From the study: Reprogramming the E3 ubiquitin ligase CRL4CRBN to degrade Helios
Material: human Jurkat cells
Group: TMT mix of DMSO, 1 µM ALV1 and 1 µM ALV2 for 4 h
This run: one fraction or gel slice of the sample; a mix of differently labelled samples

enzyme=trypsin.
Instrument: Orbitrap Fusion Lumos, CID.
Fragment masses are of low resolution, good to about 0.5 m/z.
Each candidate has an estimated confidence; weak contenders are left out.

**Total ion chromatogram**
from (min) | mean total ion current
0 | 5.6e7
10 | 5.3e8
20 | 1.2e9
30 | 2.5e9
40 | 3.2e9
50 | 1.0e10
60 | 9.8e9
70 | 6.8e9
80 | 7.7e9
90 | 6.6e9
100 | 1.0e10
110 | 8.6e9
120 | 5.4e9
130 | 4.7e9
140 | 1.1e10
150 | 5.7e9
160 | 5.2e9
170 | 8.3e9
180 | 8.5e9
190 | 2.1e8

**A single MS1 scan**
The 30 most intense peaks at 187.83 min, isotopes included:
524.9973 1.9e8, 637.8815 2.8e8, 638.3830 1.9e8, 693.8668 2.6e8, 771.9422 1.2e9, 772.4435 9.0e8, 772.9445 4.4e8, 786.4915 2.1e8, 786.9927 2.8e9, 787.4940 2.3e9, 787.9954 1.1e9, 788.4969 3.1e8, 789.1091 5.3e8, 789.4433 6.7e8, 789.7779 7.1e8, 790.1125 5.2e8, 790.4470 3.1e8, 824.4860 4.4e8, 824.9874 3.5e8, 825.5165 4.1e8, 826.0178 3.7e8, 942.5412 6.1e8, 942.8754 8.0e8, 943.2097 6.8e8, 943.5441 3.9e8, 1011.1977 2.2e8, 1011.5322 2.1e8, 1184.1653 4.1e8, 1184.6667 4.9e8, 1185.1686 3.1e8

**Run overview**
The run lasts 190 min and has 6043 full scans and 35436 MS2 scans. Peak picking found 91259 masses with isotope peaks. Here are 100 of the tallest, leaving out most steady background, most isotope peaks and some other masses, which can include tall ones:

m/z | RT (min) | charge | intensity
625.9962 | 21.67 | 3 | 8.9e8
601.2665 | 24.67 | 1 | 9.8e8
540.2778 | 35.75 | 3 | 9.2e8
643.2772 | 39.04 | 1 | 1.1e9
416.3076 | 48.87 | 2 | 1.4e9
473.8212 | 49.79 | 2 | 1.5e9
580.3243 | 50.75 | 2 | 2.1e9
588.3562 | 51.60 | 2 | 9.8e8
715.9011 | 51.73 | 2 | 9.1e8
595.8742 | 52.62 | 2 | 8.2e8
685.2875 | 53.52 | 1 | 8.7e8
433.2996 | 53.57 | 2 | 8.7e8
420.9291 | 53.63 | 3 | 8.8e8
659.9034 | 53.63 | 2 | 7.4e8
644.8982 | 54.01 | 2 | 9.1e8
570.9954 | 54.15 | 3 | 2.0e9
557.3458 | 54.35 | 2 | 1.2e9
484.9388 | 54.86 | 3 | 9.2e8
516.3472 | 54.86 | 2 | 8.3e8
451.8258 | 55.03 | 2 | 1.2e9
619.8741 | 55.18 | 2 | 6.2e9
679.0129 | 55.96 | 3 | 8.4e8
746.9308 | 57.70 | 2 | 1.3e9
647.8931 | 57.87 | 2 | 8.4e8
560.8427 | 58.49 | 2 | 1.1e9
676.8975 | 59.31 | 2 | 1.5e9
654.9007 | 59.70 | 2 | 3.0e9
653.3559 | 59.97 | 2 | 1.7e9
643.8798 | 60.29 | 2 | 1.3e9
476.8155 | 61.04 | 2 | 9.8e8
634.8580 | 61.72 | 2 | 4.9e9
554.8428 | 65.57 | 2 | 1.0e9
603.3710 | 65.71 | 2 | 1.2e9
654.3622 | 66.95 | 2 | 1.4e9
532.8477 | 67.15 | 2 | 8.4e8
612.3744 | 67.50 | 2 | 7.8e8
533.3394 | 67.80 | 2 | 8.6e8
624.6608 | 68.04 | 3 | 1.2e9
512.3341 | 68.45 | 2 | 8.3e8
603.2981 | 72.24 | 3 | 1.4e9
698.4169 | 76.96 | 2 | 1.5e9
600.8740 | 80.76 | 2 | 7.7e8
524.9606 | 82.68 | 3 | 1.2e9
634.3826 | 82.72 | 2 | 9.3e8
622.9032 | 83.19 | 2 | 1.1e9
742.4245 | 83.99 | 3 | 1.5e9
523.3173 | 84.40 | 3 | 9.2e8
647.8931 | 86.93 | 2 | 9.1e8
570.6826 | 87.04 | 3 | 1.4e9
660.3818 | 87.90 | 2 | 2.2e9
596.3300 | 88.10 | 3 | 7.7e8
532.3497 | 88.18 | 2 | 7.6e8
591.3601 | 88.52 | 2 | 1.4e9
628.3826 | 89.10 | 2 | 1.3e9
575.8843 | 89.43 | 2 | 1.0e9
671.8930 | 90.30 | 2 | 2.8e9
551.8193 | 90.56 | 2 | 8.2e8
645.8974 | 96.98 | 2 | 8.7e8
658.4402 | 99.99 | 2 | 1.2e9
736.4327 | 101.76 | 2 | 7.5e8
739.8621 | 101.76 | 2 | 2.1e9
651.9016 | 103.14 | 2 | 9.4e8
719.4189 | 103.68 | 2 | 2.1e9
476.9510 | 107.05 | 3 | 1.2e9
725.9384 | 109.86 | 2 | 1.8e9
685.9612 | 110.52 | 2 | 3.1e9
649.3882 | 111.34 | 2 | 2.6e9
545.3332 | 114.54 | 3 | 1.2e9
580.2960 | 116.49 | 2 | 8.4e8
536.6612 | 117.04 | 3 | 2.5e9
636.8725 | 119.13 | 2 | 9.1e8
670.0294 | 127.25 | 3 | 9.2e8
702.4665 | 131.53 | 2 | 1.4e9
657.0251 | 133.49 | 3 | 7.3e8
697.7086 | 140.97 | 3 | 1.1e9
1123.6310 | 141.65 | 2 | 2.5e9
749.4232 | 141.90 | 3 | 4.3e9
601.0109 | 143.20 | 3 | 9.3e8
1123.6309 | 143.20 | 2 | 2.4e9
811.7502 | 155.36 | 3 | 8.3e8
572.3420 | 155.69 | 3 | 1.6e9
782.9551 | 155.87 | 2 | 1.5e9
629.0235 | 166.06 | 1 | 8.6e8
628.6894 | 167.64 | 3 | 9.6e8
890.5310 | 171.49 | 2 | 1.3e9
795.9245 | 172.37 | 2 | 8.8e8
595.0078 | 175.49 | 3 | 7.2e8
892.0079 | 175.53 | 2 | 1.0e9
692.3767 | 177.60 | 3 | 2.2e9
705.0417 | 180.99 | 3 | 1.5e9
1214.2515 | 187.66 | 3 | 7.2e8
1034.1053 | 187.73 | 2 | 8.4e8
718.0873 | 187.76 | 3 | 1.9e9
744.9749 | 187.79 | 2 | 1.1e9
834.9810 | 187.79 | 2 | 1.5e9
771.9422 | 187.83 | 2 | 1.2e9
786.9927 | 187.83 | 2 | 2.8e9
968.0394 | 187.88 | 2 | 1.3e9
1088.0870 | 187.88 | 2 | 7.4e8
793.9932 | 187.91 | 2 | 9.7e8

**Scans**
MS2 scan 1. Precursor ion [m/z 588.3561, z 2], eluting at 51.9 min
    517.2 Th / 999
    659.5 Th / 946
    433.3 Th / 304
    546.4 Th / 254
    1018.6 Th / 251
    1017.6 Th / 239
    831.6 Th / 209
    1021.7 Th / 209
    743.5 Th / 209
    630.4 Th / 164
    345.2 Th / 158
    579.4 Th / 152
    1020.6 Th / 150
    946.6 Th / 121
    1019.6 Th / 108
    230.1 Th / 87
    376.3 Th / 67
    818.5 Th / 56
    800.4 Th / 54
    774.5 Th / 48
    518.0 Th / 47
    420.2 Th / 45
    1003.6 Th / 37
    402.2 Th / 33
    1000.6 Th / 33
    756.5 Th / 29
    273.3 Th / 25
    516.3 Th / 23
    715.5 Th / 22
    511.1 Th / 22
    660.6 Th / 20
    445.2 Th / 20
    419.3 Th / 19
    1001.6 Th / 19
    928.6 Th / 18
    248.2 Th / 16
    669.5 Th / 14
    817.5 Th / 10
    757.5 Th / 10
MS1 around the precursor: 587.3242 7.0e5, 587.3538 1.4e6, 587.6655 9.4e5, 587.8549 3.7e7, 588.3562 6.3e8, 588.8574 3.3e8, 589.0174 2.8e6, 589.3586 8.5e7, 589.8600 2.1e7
Best hit: (tmt)-DGDILGK(tmt)
Assignment confidence: 0.99
Fragment ions: 345.2 b1, 376.3 y1, 402.2 b2, 433.3 y2, 517.2 b3, 546.4 y3, 579.4 prec-H2O(2+), 630.4 b4, 659.5 y4, 660.6 y4+i, 715.5 a5, 743.5 b5, 756.5 y5-H2O, 774.5 y5, 800.4 b6, 831.6 y6

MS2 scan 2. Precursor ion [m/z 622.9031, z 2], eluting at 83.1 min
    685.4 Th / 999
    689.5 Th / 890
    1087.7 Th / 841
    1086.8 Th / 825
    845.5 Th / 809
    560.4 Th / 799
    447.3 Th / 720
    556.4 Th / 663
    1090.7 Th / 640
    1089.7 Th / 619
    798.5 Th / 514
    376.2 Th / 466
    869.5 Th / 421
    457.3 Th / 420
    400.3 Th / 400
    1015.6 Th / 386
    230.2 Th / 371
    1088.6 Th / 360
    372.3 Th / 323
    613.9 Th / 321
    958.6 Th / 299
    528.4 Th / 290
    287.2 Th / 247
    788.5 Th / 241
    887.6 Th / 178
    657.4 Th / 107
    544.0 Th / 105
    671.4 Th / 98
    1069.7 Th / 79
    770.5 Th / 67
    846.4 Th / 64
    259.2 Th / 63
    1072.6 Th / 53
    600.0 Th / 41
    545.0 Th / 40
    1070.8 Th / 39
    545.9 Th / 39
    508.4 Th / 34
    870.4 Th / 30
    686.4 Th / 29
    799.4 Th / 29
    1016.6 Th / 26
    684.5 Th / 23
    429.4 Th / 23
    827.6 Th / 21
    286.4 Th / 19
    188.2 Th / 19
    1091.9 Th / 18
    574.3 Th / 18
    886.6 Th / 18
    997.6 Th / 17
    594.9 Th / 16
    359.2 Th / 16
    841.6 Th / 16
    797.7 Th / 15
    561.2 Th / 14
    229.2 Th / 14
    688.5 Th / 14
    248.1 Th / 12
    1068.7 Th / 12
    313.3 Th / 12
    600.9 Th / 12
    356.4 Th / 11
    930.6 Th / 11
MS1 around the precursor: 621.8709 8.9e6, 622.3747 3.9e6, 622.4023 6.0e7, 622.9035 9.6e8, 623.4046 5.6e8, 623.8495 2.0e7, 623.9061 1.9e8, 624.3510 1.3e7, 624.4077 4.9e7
Best hit: (tmt)-GLGVEIAK(tmt)
Assignment confidence: 0.99
Fragment ions: 259.2 a1, 287.2 b1, 372.3 a2, 376.2 y1, 400.3 b2, 447.3 y2, 457.3 b3, 528.4 a4, 556.4 b4, 560.4 y3, 613.9 prec-H2O(2+), 657.4 a5, 671.4 y4-H2O, 685.4 b5, 686.4 b5+i, 689.5 y4, 788.5 y5, 798.5 b6, 799.4 b6+i, 827.6 y6-H2O, 845.5 y6, 846.4 y6+i, 869.5 b7, 870.4 b7+i, 958.6 y7

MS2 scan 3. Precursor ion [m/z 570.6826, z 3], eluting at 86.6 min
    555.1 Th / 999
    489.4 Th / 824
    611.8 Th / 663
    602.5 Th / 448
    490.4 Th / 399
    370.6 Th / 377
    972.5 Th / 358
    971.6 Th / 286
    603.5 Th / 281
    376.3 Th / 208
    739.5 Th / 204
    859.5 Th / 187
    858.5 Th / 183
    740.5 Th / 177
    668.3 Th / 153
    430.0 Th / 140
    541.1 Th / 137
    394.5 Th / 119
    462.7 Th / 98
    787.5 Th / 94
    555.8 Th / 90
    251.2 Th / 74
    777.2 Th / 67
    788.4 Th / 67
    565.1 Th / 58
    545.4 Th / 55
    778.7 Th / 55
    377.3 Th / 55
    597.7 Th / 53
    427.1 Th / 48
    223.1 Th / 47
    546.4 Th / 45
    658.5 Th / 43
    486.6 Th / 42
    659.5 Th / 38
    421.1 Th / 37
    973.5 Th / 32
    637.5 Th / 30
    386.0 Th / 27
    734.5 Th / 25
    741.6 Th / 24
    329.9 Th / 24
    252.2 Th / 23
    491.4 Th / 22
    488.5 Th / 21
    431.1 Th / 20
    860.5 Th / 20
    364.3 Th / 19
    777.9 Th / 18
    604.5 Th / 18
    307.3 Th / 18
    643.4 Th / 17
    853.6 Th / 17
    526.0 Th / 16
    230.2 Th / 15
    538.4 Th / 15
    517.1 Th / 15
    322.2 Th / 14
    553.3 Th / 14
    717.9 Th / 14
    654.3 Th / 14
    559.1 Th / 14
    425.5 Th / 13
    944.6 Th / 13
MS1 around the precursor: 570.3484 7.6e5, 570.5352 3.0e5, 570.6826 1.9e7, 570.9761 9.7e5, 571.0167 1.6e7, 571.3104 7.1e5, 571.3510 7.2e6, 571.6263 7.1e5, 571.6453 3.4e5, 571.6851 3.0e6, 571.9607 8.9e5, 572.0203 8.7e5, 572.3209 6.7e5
Best hit: (tmt)-GSGNLEAIHIIK(tmt)
Assignment confidence: 0.99
Fragment ions: 370.6 y4(2+), 376.3 y1, 377.3 y1+i, 394.5 b6(2+), 430.0 b7(2+), 462.7 y6(2+), 489.4 y2, 545.4 b4, 555.1 b9(2+), 602.5 y3, 611.8 b10(2+), 658.5 b5, 668.3 b11(2+), 739.5 y4, 787.5 b6, 858.5 b7, 971.6 b8

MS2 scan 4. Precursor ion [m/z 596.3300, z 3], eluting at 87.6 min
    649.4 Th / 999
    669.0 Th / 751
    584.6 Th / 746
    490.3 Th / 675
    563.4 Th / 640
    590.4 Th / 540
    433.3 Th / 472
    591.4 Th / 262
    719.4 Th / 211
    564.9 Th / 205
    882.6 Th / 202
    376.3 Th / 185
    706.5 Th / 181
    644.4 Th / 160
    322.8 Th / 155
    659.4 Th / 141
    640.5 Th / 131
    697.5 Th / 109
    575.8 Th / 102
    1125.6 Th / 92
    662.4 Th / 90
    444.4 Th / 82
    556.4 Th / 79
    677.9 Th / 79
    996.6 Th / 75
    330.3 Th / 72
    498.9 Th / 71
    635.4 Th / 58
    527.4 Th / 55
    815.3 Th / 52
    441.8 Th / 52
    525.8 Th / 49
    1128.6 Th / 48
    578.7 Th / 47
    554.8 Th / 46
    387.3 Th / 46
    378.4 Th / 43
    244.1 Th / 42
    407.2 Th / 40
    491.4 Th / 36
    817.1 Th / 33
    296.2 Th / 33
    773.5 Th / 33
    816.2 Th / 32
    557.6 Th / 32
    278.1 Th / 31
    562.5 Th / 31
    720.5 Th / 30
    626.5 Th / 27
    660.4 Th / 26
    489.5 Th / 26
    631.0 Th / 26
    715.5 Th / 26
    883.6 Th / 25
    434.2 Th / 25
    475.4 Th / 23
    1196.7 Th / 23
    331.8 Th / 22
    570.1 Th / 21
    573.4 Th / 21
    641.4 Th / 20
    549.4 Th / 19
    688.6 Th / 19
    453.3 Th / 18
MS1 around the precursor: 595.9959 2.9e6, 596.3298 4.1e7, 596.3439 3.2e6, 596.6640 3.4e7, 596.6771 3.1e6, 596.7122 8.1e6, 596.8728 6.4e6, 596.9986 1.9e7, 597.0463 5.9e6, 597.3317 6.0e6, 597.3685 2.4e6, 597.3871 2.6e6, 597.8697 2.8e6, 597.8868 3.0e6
Best hit: (tmt)-INVYYNEATGGK(tmt)
Assignment confidence: 0.99
Fragment ions: 296.2 y4(2+), 331.8 y5(2+), 376.3 y1, 387.3 y6-H2O(2+), 433.3 y2, 434.2 y2+i, 444.4 y7-H2O(2+), 490.3 y3, 491.4 y3+i, 498.9 b6(2+), 556.4 b3, 557.6 b3+i, 563.4 b7(2+), 573.4 y4-H2O, 590.4 prec-H2O(3+), 591.4 y4, 640.5 b9-H2O(2+), 644.4 y5-H2O, 649.4 b9(2+), 662.4 y5, 669.0 b10-H2O(2+), 677.9 b10(2+), 697.5 b11-H2O(2+), 706.5 b11(2+), 719.4 b4, 720.5 b4+i, 773.5 y6-H2O, 882.6 b5, 883.6 b5+i, 996.6 b6, 1125.6 b7, 1196.7 b8

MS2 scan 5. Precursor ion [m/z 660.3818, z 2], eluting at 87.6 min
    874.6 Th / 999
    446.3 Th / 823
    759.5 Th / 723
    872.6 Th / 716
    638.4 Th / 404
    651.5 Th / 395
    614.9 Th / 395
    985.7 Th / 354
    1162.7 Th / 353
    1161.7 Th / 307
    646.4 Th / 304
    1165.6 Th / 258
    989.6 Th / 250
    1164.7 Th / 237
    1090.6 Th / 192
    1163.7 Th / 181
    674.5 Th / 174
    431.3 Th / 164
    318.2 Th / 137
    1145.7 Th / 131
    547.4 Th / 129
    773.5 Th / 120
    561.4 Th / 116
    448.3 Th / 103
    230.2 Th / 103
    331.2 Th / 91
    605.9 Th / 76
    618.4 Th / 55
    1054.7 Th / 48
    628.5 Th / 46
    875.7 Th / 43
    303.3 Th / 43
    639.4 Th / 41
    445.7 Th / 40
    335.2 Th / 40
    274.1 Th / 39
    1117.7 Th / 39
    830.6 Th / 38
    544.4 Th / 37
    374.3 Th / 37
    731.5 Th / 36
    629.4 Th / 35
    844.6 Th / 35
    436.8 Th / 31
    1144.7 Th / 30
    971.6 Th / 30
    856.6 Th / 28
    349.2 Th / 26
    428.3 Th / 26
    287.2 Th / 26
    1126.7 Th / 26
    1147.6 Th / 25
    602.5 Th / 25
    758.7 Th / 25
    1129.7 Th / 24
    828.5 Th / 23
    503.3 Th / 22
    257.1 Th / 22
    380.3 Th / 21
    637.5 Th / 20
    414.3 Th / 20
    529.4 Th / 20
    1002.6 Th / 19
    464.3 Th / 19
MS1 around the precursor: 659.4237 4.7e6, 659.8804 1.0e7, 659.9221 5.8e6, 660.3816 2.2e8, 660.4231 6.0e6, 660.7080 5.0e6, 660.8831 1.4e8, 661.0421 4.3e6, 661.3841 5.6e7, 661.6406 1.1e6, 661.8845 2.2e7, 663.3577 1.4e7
Best hit: (tmt)-TDTVLILC(cam)R
Assignment confidence: 0.99
Fragment ions: 303.3 a1, 318.2 y2-NH3, 331.2 b1, 335.2 y2, 428.3 b2-H2O, 431.3 y3-NH3, 446.3 b2, 448.3 y3, 529.4 b3-H2O, 544.4 y4-NH3, 547.4 b3, 561.4 y4, 618.4 a4, 628.5 b4-H2O, 646.4 b4, 651.5 prec-H2O(2+), 674.5 y5, 731.5 a5, 759.5 b5, 773.5 y6, 844.6 a6, 856.6 y7-H2O, 872.6 b6, 874.6 y7, 875.7 y7+i, 971.6 y8-H2O, 985.7 b7, 989.6 y8, 1117.7 a8, 1145.7 b8

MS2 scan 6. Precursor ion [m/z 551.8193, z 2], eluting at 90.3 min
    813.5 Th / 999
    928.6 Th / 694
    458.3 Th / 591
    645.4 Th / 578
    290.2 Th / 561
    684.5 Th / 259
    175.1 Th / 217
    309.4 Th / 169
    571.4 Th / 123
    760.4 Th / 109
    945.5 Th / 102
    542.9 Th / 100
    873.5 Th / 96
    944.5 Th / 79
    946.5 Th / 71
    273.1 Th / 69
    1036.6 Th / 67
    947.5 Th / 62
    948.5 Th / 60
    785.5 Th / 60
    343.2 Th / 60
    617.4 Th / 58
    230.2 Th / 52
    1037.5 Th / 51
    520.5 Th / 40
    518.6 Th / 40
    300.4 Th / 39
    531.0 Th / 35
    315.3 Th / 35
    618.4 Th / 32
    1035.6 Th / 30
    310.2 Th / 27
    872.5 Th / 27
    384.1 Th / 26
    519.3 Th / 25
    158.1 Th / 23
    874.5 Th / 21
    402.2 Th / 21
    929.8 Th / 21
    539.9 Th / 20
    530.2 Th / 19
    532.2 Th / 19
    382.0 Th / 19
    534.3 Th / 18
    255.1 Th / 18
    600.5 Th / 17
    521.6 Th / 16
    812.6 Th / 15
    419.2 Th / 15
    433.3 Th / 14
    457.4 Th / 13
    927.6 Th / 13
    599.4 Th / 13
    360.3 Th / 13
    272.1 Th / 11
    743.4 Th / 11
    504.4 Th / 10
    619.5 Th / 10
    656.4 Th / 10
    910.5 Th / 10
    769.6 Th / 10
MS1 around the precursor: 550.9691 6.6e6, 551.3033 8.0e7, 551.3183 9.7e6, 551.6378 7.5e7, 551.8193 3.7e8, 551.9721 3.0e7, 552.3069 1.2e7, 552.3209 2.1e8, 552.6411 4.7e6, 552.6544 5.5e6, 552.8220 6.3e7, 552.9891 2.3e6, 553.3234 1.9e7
Best hit: (tmt)-LDLLEDR
Assignment confidence: 0.99
Fragment ions: 158.1 y1-NH3, 175.1 y1, 273.1 y2-NH3, 290.2 y2, 315.3 a1, 343.2 b1, 402.2 y3-NH3, 419.2 y3, 458.3 b2, 542.9 prec-H2O(2+), 571.4 b3, 645.4 y5, 684.5 b4, 760.4 y6, 785.5 a5, 813.5 b5, 928.6 b6, 929.8 b6+i

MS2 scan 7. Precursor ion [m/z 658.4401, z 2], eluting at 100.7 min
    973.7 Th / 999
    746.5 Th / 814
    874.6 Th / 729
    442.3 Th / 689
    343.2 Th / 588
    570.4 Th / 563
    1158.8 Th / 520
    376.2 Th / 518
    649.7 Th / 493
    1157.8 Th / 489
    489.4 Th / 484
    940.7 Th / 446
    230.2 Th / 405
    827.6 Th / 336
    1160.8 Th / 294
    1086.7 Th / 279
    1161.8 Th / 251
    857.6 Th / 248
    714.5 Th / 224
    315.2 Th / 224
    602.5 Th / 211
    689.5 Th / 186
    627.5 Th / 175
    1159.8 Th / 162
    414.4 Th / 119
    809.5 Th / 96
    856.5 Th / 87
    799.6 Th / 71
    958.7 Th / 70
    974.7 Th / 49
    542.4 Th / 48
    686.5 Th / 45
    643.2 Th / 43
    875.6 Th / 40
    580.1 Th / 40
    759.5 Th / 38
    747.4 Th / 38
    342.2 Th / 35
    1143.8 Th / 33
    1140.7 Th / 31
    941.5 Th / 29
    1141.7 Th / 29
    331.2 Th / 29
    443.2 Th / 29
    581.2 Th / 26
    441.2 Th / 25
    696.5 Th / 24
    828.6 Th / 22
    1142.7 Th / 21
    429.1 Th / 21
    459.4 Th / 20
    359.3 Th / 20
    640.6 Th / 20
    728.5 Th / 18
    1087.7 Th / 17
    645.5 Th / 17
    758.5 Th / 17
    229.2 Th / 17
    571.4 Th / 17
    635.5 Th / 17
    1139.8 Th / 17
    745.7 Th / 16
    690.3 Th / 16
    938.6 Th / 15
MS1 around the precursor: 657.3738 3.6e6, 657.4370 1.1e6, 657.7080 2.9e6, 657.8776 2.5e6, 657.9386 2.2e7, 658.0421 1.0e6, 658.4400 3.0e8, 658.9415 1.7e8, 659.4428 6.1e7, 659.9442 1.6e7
Best hit: (tmt)-LVQGSILK(tmt)
Assignment confidence: 0.99
Fragment ions: 315.2 a1, 343.2 b1, 376.2 y1, 414.4 a2, 442.3 b2, 443.2 b2+i, 489.4 y2, 542.4 a3, 570.4 b3, 571.4 b3+i, 602.5 y3, 627.5 b4, 649.7 prec-H2O(2+), 686.5 a5, 689.5 y4, 690.3 y4+i, 696.5 b5-H2O, 714.5 b5, 728.5 y5-H2O, 746.5 y5, 747.4 y5+i, 799.6 a6, 809.5 b6-H2O, 827.6 b6, 828.6 b6+i, 856.5 y6-H2O, 857.6 y6-NH3, 874.6 y6, 875.6 y6+i, 940.7 b7, 941.5 b7+i, 973.7 y7, 974.7 y7+i

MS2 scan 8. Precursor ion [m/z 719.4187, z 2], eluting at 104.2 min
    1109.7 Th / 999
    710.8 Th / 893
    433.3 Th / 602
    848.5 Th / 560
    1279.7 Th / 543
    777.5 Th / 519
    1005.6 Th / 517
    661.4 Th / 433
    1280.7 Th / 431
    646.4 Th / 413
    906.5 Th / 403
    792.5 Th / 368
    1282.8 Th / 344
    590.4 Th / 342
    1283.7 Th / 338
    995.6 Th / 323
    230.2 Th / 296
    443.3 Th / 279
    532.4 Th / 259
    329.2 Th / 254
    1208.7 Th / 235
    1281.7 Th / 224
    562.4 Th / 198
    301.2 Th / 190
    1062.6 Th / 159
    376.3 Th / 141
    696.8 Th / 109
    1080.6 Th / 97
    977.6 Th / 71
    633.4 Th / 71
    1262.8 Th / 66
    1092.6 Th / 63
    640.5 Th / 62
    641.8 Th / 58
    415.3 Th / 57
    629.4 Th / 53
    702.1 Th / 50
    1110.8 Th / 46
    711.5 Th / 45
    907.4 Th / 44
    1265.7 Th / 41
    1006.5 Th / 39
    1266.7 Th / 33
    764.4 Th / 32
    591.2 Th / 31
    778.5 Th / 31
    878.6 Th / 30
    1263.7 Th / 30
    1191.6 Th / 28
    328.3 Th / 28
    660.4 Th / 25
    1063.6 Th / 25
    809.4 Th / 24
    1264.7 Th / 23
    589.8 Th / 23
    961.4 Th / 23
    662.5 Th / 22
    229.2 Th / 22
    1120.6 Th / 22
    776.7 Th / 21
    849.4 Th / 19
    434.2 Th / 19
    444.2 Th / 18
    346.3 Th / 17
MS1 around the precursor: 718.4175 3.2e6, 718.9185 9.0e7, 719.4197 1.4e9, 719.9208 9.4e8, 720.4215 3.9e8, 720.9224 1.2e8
Best hit: (tmt)-VNFAMNVGK(tmt)
Assignment confidence: 0.99
Fragment ions: 301.2 a1, 329.2 b1, 376.3 y1, 433.3 y2, 434.2 y2+i, 443.3 b2, 444.2 b2+i, 532.4 y3, 562.4 a3, 590.4 b3, 591.2 b3+i, 629.4 y4-NH3, 633.4 a4, 646.4 y4, 661.4 b4, 662.5 b4+i, 710.8 prec-H2O(2+), 777.5 y5, 778.5 y5+i, 792.5 b5, 848.5 y6, 849.4 y6+i, 878.6 a6, 906.5 b6, 907.4 b6+i, 995.6 y7, 1005.6 b7, 1006.5 b7+i, 1062.6 b8, 1063.6 b8+i, 1092.6 y8-NH3, 1109.7 y8, 1110.8 y8+i

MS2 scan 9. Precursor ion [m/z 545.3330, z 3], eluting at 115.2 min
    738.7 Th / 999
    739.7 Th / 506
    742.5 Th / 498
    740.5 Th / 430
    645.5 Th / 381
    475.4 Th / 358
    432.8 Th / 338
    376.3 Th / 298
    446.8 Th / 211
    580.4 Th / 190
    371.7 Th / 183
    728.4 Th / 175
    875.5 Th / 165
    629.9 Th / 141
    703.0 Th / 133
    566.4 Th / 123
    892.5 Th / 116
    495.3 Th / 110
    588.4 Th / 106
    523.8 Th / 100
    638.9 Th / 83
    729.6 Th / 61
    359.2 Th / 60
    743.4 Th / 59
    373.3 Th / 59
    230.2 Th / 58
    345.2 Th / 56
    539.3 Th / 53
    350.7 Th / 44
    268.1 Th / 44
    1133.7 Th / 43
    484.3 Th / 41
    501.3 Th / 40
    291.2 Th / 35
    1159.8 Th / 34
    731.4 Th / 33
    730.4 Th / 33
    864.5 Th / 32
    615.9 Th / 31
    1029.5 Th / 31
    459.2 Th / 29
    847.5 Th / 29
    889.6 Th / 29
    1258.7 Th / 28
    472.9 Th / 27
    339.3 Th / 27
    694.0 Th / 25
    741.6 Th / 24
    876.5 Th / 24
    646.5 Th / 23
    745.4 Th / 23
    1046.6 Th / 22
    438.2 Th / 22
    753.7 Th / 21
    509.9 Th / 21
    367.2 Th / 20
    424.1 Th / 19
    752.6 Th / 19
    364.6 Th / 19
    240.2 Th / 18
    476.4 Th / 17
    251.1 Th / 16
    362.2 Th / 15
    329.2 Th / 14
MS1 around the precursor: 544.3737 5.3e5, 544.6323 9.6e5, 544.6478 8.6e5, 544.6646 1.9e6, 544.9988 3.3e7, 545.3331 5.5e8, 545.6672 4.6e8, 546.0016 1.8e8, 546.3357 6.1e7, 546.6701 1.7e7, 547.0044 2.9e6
Best hit: (tmt)-DRPFFPGLVK(tmt)
Assignment confidence: 0.99
Fragment ions: 345.2 b1, 359.2 y1-NH3, 371.7 y5(2+), 373.3 b4(2+), 376.3 y1, 446.8 b5(2+), 475.4 y2, 476.4 y2+i, 484.3 b2-NH3, 495.3 b6(2+), 501.3 b2, 523.8 b7(2+), 580.4 b3-H2O or b8(2+), 588.4 y3, 629.9 b9(2+), 645.5 y4, 646.5 y4+i, 728.4 b4-NH3, 742.5 y5, 743.4 y5+i, 745.4 b4, 875.5 b5-NH3, 876.5 b5-NH3+i, 889.6 y6, 892.5 b5, 1029.5 b7-NH3, 1046.6 b7, 1133.7 y8, 1159.8 b8, 1258.7 b9

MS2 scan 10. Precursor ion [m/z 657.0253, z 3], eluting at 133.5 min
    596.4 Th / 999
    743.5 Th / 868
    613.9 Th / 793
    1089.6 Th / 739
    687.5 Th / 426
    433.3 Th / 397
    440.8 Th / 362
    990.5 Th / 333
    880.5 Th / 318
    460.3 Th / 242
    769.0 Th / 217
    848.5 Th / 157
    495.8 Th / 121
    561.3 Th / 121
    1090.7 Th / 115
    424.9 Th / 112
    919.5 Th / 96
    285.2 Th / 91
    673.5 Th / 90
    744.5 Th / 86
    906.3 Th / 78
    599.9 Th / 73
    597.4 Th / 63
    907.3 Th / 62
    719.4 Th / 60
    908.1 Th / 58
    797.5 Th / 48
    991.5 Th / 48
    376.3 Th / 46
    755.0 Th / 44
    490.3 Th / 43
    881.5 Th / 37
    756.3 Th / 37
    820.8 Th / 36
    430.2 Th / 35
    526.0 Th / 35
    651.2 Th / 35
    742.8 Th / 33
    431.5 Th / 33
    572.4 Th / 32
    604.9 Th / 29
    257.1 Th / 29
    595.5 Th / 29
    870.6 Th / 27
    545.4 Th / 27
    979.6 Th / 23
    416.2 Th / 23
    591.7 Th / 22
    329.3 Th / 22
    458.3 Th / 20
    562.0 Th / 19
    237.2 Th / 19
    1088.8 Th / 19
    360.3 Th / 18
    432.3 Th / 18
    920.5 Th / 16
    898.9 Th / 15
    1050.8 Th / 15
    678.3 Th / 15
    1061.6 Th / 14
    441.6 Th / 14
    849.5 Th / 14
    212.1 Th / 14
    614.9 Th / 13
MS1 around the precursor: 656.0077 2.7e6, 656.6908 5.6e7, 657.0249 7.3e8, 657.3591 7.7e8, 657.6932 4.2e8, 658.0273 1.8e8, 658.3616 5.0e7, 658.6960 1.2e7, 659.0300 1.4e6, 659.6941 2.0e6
Best hit: (tmt)-VENFEAAVHFYGK(tmt)
Assignment confidence: 0.99
Fragment ions: 329.3 b1, 376.3 y1, 424.9 b5(2+), 433.3 y2, 440.8 y5(2+), 458.3 b2, 460.3 b6(2+), 490.3 y6(2+), 495.8 b7(2+), 526.0 y7(2+), 545.4 b8(2+), 561.3 y8(2+), 572.4 b3, 596.4 y3, 597.4 y3+i, 604.9 b9-H2O(2+), 613.9 b9(2+), 687.5 b10(2+), 719.4 b4, 743.5 y4, 744.5 y4+i, 756.3 y11(2+), 769.0 b11(2+), 797.5 b12(2+), 848.5 b5, 849.5 b5+i, 880.5 y5, 881.5 y5+i, 919.5 b6, 920.5 b6+i, 979.6 y6, 990.5 b7, 991.5 b7+i, 1089.6 b8, 1090.7 b8+i

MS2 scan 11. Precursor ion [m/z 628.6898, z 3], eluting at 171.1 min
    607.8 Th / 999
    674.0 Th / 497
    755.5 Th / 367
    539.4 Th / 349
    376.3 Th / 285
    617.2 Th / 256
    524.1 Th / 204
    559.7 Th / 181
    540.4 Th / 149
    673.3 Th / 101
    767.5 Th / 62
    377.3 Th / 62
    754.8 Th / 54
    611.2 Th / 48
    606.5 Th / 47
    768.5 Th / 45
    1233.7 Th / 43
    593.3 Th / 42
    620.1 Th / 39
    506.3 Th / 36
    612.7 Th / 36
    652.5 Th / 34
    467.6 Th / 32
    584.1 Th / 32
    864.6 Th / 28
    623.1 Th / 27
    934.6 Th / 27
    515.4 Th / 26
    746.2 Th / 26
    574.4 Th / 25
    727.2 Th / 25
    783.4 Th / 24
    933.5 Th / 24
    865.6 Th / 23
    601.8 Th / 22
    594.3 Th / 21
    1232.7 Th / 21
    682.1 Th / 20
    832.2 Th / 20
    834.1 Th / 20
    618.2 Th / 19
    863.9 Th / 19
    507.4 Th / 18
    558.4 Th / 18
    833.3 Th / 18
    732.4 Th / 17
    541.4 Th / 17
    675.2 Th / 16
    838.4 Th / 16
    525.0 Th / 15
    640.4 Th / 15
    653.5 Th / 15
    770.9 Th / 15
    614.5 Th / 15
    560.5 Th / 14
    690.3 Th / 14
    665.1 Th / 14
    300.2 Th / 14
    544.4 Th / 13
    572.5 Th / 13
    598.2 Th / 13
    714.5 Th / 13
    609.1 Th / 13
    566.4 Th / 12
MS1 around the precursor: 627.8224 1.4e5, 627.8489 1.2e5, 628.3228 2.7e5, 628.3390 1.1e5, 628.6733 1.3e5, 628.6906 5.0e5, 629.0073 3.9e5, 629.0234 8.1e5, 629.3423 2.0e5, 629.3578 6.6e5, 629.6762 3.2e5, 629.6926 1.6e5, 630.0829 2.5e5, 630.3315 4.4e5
Best hit: (tmt)-YISPDQLADLYK(tmt)
Assignment confidence: 0.99
Fragment ions: 376.3 y1, 377.3 y1+i, 506.3 b2, 524.1 b7(2+), 539.4 y2, 559.7 b8(2+), 593.3 b3, 594.3 b3+i, 607.8 b9-H2O(2+), 617.2 b9(2+), 652.5 y3, 653.5 y3+i, 673.3 b10(2+), 767.5 y4, 933.5 b6, 934.6 y6-NH3, 1232.7 b9

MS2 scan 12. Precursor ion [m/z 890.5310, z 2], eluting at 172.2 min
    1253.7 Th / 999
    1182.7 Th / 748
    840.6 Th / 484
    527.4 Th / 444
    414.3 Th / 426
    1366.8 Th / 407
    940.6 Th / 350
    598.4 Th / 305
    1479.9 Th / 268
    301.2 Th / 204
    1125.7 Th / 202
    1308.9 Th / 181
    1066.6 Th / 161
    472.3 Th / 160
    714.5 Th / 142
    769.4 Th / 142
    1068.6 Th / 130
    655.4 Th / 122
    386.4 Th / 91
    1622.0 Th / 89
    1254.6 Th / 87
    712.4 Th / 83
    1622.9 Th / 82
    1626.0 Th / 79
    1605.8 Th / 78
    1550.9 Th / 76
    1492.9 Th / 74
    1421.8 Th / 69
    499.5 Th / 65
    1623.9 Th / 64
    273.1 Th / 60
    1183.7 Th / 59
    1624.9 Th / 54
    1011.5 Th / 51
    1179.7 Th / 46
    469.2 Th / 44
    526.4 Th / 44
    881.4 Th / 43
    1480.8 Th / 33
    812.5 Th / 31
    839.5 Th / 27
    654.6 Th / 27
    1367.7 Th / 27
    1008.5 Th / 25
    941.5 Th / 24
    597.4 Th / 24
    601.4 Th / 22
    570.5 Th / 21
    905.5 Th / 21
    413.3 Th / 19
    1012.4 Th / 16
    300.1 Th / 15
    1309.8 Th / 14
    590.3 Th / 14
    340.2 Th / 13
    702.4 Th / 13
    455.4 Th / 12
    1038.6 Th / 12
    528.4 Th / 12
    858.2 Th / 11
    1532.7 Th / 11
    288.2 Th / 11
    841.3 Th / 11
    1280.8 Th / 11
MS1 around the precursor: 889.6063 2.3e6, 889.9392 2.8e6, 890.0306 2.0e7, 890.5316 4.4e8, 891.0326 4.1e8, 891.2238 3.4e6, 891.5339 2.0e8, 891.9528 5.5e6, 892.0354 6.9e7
Best hit: (tmt)-ALIAGGGAPEIELALR
Assignment confidence: 0.99
Fragment ions: 273.1 a1, 288.2 y2, 301.2 b1, 386.4 a2, 414.3 b2, 472.3 y4, 499.5 a3, 527.4 b3, 528.4 b3+i, 570.5 a4, 598.4 b4, 601.4 y5, 655.4 b5, 712.4 b6, 714.5 y6, 769.4 b7, 812.5 a8, 840.6 b8, 940.6 y8, 941.5 y8+i, 1011.5 y9, 1012.4 y9+i, 1066.6 b10, 1068.6 y10, 1125.7 y11, 1179.7 b11, 1182.7 y12, 1183.7 y12+i, 1253.7 y13, 1254.6 y13+i, 1308.9 b12, 1309.8 b12+i, 1366.8 y14, 1367.7 y14+i, 1421.8 b13, 1479.9 y15, 1480.8 y15+i, 1492.9 b14, 1605.8 b15

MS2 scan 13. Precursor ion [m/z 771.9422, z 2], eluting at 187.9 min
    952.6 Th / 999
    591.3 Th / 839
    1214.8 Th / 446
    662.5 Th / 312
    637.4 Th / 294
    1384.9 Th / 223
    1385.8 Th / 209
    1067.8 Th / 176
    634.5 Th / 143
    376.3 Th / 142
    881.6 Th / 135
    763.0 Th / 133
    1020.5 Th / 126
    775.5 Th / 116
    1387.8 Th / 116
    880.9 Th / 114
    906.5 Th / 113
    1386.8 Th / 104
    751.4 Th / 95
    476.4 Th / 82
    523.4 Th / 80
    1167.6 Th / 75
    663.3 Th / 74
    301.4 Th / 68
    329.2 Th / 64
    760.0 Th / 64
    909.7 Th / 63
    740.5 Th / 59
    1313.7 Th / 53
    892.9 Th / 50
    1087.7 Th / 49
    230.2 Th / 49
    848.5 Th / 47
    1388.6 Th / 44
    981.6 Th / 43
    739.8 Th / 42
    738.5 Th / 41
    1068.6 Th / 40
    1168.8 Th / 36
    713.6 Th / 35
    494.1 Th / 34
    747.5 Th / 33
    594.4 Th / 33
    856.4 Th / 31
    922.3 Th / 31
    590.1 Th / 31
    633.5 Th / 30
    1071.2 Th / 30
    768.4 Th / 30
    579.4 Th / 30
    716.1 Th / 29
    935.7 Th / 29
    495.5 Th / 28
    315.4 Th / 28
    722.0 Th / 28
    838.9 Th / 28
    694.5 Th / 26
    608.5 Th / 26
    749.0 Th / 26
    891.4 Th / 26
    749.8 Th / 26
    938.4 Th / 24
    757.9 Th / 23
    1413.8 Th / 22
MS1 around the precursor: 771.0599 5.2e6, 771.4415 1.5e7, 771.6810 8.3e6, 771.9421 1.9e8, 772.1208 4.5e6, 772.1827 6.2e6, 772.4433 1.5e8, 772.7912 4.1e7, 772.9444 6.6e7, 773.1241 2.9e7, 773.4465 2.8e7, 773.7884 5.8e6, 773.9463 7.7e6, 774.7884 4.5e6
Best hit: (tmt)-VFDAIMNFK(tmt)
Assignment confidence: 0.99
Fragment ions: 301.4 a1, 329.2 b1, 376.3 y1, 476.4 b2, 523.4 y2, 591.3 b3, 634.5 a4, 637.4 y3, 662.5 b4, 663.3 b4+i, 747.5 a5, 751.4 y4-NH3, 763.0 prec-H2O(2+), 768.4 y4, 775.5 b5, 881.6 y5, 906.5 b6, 952.6 y6, 1020.5 b7, 1067.8 y7, 1068.6 y7+i, 1167.6 b8, 1168.8 b8+i, 1214.8 y8

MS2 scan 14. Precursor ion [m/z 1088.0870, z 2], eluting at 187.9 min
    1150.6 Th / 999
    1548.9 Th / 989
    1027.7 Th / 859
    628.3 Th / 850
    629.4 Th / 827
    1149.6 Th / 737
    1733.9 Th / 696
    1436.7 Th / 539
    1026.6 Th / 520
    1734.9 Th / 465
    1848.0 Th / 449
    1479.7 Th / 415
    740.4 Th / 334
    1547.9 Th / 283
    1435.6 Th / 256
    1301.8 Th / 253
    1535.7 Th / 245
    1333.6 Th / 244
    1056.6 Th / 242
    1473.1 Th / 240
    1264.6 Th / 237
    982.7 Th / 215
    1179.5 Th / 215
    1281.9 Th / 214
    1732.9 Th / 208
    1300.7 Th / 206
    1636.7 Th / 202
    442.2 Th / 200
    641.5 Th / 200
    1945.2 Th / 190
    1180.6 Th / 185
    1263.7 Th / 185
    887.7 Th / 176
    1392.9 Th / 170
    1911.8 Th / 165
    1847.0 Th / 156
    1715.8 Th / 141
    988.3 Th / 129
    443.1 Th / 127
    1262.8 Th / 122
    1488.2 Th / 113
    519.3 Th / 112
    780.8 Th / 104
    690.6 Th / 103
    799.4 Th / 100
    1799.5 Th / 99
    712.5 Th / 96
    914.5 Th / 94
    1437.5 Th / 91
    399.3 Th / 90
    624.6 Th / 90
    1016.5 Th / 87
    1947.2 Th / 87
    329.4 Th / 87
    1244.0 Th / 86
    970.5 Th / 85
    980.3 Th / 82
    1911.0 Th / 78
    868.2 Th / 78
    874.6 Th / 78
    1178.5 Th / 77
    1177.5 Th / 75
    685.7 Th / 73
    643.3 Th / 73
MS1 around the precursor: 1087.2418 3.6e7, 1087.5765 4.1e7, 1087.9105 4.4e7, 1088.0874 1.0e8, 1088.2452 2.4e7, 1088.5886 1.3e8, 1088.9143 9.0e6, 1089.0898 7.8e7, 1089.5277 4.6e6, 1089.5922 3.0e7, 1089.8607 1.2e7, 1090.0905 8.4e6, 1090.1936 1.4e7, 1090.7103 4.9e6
Best hit: (tmt)-VNPTVFFDIAVDGEPLGR
Assignment confidence: 0.99
Fragment ions: 329.4 b1, 442.2 y4, 628.3 y6, 641.5 b4, 712.5 a5, 740.4 b5, 887.7 b6, 1016.5 b7-H2O, 1026.6 y10, 1149.6 b8, 1262.8 b9, 1333.6 b10, 1435.6 y13, 1547.9 b12, 1715.8 b14-H2O or y16-NH3, 1732.9 y16, 1733.9 b14, 1734.9 b14+i, 1847.0 y17

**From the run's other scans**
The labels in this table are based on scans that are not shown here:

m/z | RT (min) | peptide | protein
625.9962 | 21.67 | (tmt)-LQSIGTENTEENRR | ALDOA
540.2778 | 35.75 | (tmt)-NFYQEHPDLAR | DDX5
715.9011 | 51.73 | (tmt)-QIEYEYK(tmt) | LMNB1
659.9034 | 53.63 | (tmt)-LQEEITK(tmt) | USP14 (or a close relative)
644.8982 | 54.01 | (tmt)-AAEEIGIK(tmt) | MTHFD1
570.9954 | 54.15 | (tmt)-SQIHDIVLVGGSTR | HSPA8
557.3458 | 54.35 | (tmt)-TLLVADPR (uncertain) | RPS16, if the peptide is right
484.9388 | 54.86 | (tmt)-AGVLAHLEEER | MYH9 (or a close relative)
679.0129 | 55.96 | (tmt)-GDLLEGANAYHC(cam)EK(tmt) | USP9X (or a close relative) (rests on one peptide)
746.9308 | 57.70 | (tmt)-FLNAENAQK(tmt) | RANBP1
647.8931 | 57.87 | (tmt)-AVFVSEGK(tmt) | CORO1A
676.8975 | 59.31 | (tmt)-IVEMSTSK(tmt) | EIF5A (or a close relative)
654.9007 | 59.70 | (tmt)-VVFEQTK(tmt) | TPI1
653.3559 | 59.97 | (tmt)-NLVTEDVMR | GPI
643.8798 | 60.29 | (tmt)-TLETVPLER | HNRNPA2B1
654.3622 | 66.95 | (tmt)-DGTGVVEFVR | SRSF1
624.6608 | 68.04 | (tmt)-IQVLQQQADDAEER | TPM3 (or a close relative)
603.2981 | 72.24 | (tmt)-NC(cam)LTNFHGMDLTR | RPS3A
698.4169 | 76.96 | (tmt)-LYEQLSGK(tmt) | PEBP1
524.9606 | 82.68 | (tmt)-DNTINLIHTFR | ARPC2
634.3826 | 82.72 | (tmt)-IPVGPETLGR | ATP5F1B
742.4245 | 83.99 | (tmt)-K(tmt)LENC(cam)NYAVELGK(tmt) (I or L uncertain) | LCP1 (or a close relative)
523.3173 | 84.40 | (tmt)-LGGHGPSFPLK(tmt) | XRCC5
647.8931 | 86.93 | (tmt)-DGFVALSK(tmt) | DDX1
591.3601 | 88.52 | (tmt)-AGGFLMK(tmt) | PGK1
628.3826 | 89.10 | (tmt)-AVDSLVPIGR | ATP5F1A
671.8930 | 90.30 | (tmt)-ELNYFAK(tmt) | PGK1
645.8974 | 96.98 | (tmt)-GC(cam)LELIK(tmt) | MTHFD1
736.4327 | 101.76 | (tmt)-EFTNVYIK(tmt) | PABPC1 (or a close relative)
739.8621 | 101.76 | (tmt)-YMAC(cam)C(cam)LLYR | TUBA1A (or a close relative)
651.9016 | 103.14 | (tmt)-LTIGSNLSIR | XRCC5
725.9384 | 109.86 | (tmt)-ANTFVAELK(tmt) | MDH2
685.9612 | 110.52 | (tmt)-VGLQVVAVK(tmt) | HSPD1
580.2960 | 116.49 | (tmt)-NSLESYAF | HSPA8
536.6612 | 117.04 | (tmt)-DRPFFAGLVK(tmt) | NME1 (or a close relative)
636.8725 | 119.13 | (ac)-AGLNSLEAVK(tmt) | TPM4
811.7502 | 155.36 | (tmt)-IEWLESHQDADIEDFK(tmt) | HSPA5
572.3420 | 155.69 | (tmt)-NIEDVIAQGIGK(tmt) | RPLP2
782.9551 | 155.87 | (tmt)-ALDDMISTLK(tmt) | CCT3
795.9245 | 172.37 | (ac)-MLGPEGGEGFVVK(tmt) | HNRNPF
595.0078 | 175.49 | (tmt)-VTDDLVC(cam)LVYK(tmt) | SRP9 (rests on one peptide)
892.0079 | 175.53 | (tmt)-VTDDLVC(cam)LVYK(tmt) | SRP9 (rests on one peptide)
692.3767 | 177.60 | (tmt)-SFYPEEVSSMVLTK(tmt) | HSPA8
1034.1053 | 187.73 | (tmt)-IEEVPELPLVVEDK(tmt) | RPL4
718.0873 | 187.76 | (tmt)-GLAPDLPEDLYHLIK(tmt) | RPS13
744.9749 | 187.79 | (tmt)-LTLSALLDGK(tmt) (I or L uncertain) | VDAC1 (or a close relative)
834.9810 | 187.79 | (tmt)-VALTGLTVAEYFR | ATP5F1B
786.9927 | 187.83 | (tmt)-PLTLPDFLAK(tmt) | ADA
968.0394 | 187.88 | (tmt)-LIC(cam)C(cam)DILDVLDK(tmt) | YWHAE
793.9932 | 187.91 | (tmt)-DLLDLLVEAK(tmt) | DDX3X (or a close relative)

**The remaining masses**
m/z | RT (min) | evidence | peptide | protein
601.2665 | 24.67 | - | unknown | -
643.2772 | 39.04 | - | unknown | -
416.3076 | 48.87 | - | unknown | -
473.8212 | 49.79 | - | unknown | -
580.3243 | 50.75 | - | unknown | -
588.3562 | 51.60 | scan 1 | (tmt)-DGDILGK(tmt) | HSPE1 (or a close relative)
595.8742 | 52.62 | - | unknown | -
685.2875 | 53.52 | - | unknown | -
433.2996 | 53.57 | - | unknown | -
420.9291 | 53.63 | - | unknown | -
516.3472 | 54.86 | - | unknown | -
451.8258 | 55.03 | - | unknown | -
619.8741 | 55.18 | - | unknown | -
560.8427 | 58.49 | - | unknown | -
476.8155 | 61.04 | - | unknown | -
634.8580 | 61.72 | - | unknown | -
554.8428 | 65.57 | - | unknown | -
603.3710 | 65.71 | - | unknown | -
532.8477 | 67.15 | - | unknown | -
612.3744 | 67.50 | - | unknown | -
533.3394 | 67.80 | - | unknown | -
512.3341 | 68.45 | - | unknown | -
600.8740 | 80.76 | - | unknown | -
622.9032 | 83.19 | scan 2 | (tmt)-GLGVEIAK(tmt) | UBA1
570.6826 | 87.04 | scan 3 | (tmt)-GSGNLEAIHIIK(tmt) | CCT2
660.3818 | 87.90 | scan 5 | (tmt)-TDTVLILC(cam)R | CACYBP
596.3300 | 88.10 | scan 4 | (tmt)-INVYYNEATGGK(tmt) | TUBB4B
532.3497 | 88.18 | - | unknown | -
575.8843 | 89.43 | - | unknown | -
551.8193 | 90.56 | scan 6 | (tmt)-LDLLEDR | GANAB
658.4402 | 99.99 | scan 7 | (tmt)-LVQGSILK(tmt) | PCNA
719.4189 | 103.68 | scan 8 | (tmt)-VNFAMNVGK(tmt) | PKM
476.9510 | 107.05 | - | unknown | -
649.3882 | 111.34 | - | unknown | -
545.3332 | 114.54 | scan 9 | (tmt)-DRPFFPGLVK(tmt) | NME2 (or a close relative)
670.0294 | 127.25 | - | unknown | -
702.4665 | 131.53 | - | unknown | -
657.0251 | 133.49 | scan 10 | (tmt)-VENFEAAVHFYGK(tmt) | SGTA
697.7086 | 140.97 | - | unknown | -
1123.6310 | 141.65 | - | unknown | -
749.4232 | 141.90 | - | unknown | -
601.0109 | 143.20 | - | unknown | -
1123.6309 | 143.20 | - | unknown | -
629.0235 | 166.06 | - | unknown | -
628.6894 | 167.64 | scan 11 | (tmt)-YISPDQLADLYK(tmt) | ENO1
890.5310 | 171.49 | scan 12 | (tmt)-ALIAGGGAPEIELALR | CCT4
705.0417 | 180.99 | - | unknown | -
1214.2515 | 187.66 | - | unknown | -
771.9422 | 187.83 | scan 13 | (tmt)-VFDAIMNFK(tmt) | EEF2
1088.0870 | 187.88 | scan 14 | (tmt)-VNPTVFFDIAVDGEPLGR | PPIA

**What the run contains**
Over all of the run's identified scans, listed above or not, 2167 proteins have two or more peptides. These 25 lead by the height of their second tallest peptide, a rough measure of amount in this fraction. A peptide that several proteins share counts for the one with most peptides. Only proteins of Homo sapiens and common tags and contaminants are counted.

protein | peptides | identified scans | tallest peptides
60 kDa heat shock protein, mitochondrial (HSPD1, P10809) | 13 | 36 | 4.0e9 3.1e9 6.2e8
Heat shock cognate 71 kDa protein (HSPA8, P11142) | 30 | 103 | 7.3e9 2.9e9 2.2e9
Phosphoglycerate kinase 1 (PGK1, P00558) | 14 | 36 | 2.8e9 1.4e9 4.8e8
T-complex protein 1 subunit zeta (CCT6A, P40227) | 9 | 14 | 1.1e9 9.8e8 3.0e7
ATP synthase F(1) complex subunit beta, mitochondrial (ATP5F1B, P06576) | 8 | 13 | 1.5e9 9.3e8 2.5e7
X-ray repair cross-complementing protein 5 (XRCC5, P13010) | 15 | 27 | 9.4e8 9.2e8 5.6e8
C-1-tetrahydrofolate synthase, cytoplasmic (MTHFD1, P11586) | 12 | 19 | 9.1e8 8.7e8 2.9e8
Coronin-1A (CORO1A, P31146) | 10 | 17 | 1.3e9 8.4e8 1.2e8
Malate dehydrogenase, mitochondrial (MDH2, P40926) | 9 | 21 | 1.8e9 7.6e8 4.3e8
Myosin-9 (MYH9, P35579) | 23 | 49 | 9.2e8 7.1e8 2.7e8
Endoplasmic reticulum chaperone BiP (HSPA5, P11021) | 4 | 19 | 8.3e8 7.0e8 2.5e8
Adenosine deaminase (ADA, P00813) | 6 | 11 | 2.8e9 6.7e8 3.1e8
Calcyclin-binding protein (CACYBP, Q9HB71) | 4 | 9 | 2.2e9 6.5e8 3.0e7
Elongation factor 2 (EEF2, P13639) | 21 | 65 | 1.2e9 6.3e8 5.2e8
Endoplasmin (HSP90B1, P14625) | 9 | 11 | 1.1e9 6.1e8 4.7e8
Tubulin beta chain (TUBB, P07437) | 23 | 52 | 5.0e8 5.0e8 2.5e8
Polyadenylate-binding protein 1 (PABPC1, P11940) (or a close relative) | 12 | 18 | 7.5e8 4.8e8 1.2e8
Annexin A6 (ANXA6, P08133) | 10 | 13 | 5.3e8 4.8e8 1.7e8
Filamin-B (FLNB, O75369) | 17 | 20 | 5.0e8 4.5e8 2.2e8
T-complex protein 1 subunit beta (CCT2, P78371) | 8 | 35 | 1.4e9 4.3e8 7.1e7
Large ribosomal subunit protein uL10 (RPLP0, P05388) | 6 | 12 | 7.1e8 4.2e8 2.3e8
Heat shock 70 kDa protein 4 (HSPA4, P34932) | 10 | 32 | 5.2e8 4.1e8 3.7e7
Ubiquitin-like modifier-activating enzyme 1 (UBA1, P22314) | 10 | 13 | 1.1e9 4.1e8 1.7e8
Phosphopentomutase (PGM2, Q96G03) | 3 | 4 | 4.2e8 4.1e8 3.5e6
Tubulin alpha-1A chain (TUBA1A, Q71U36) (or a close relative) | 16 | 41 | 2.1e9 3.9e8 8.5e7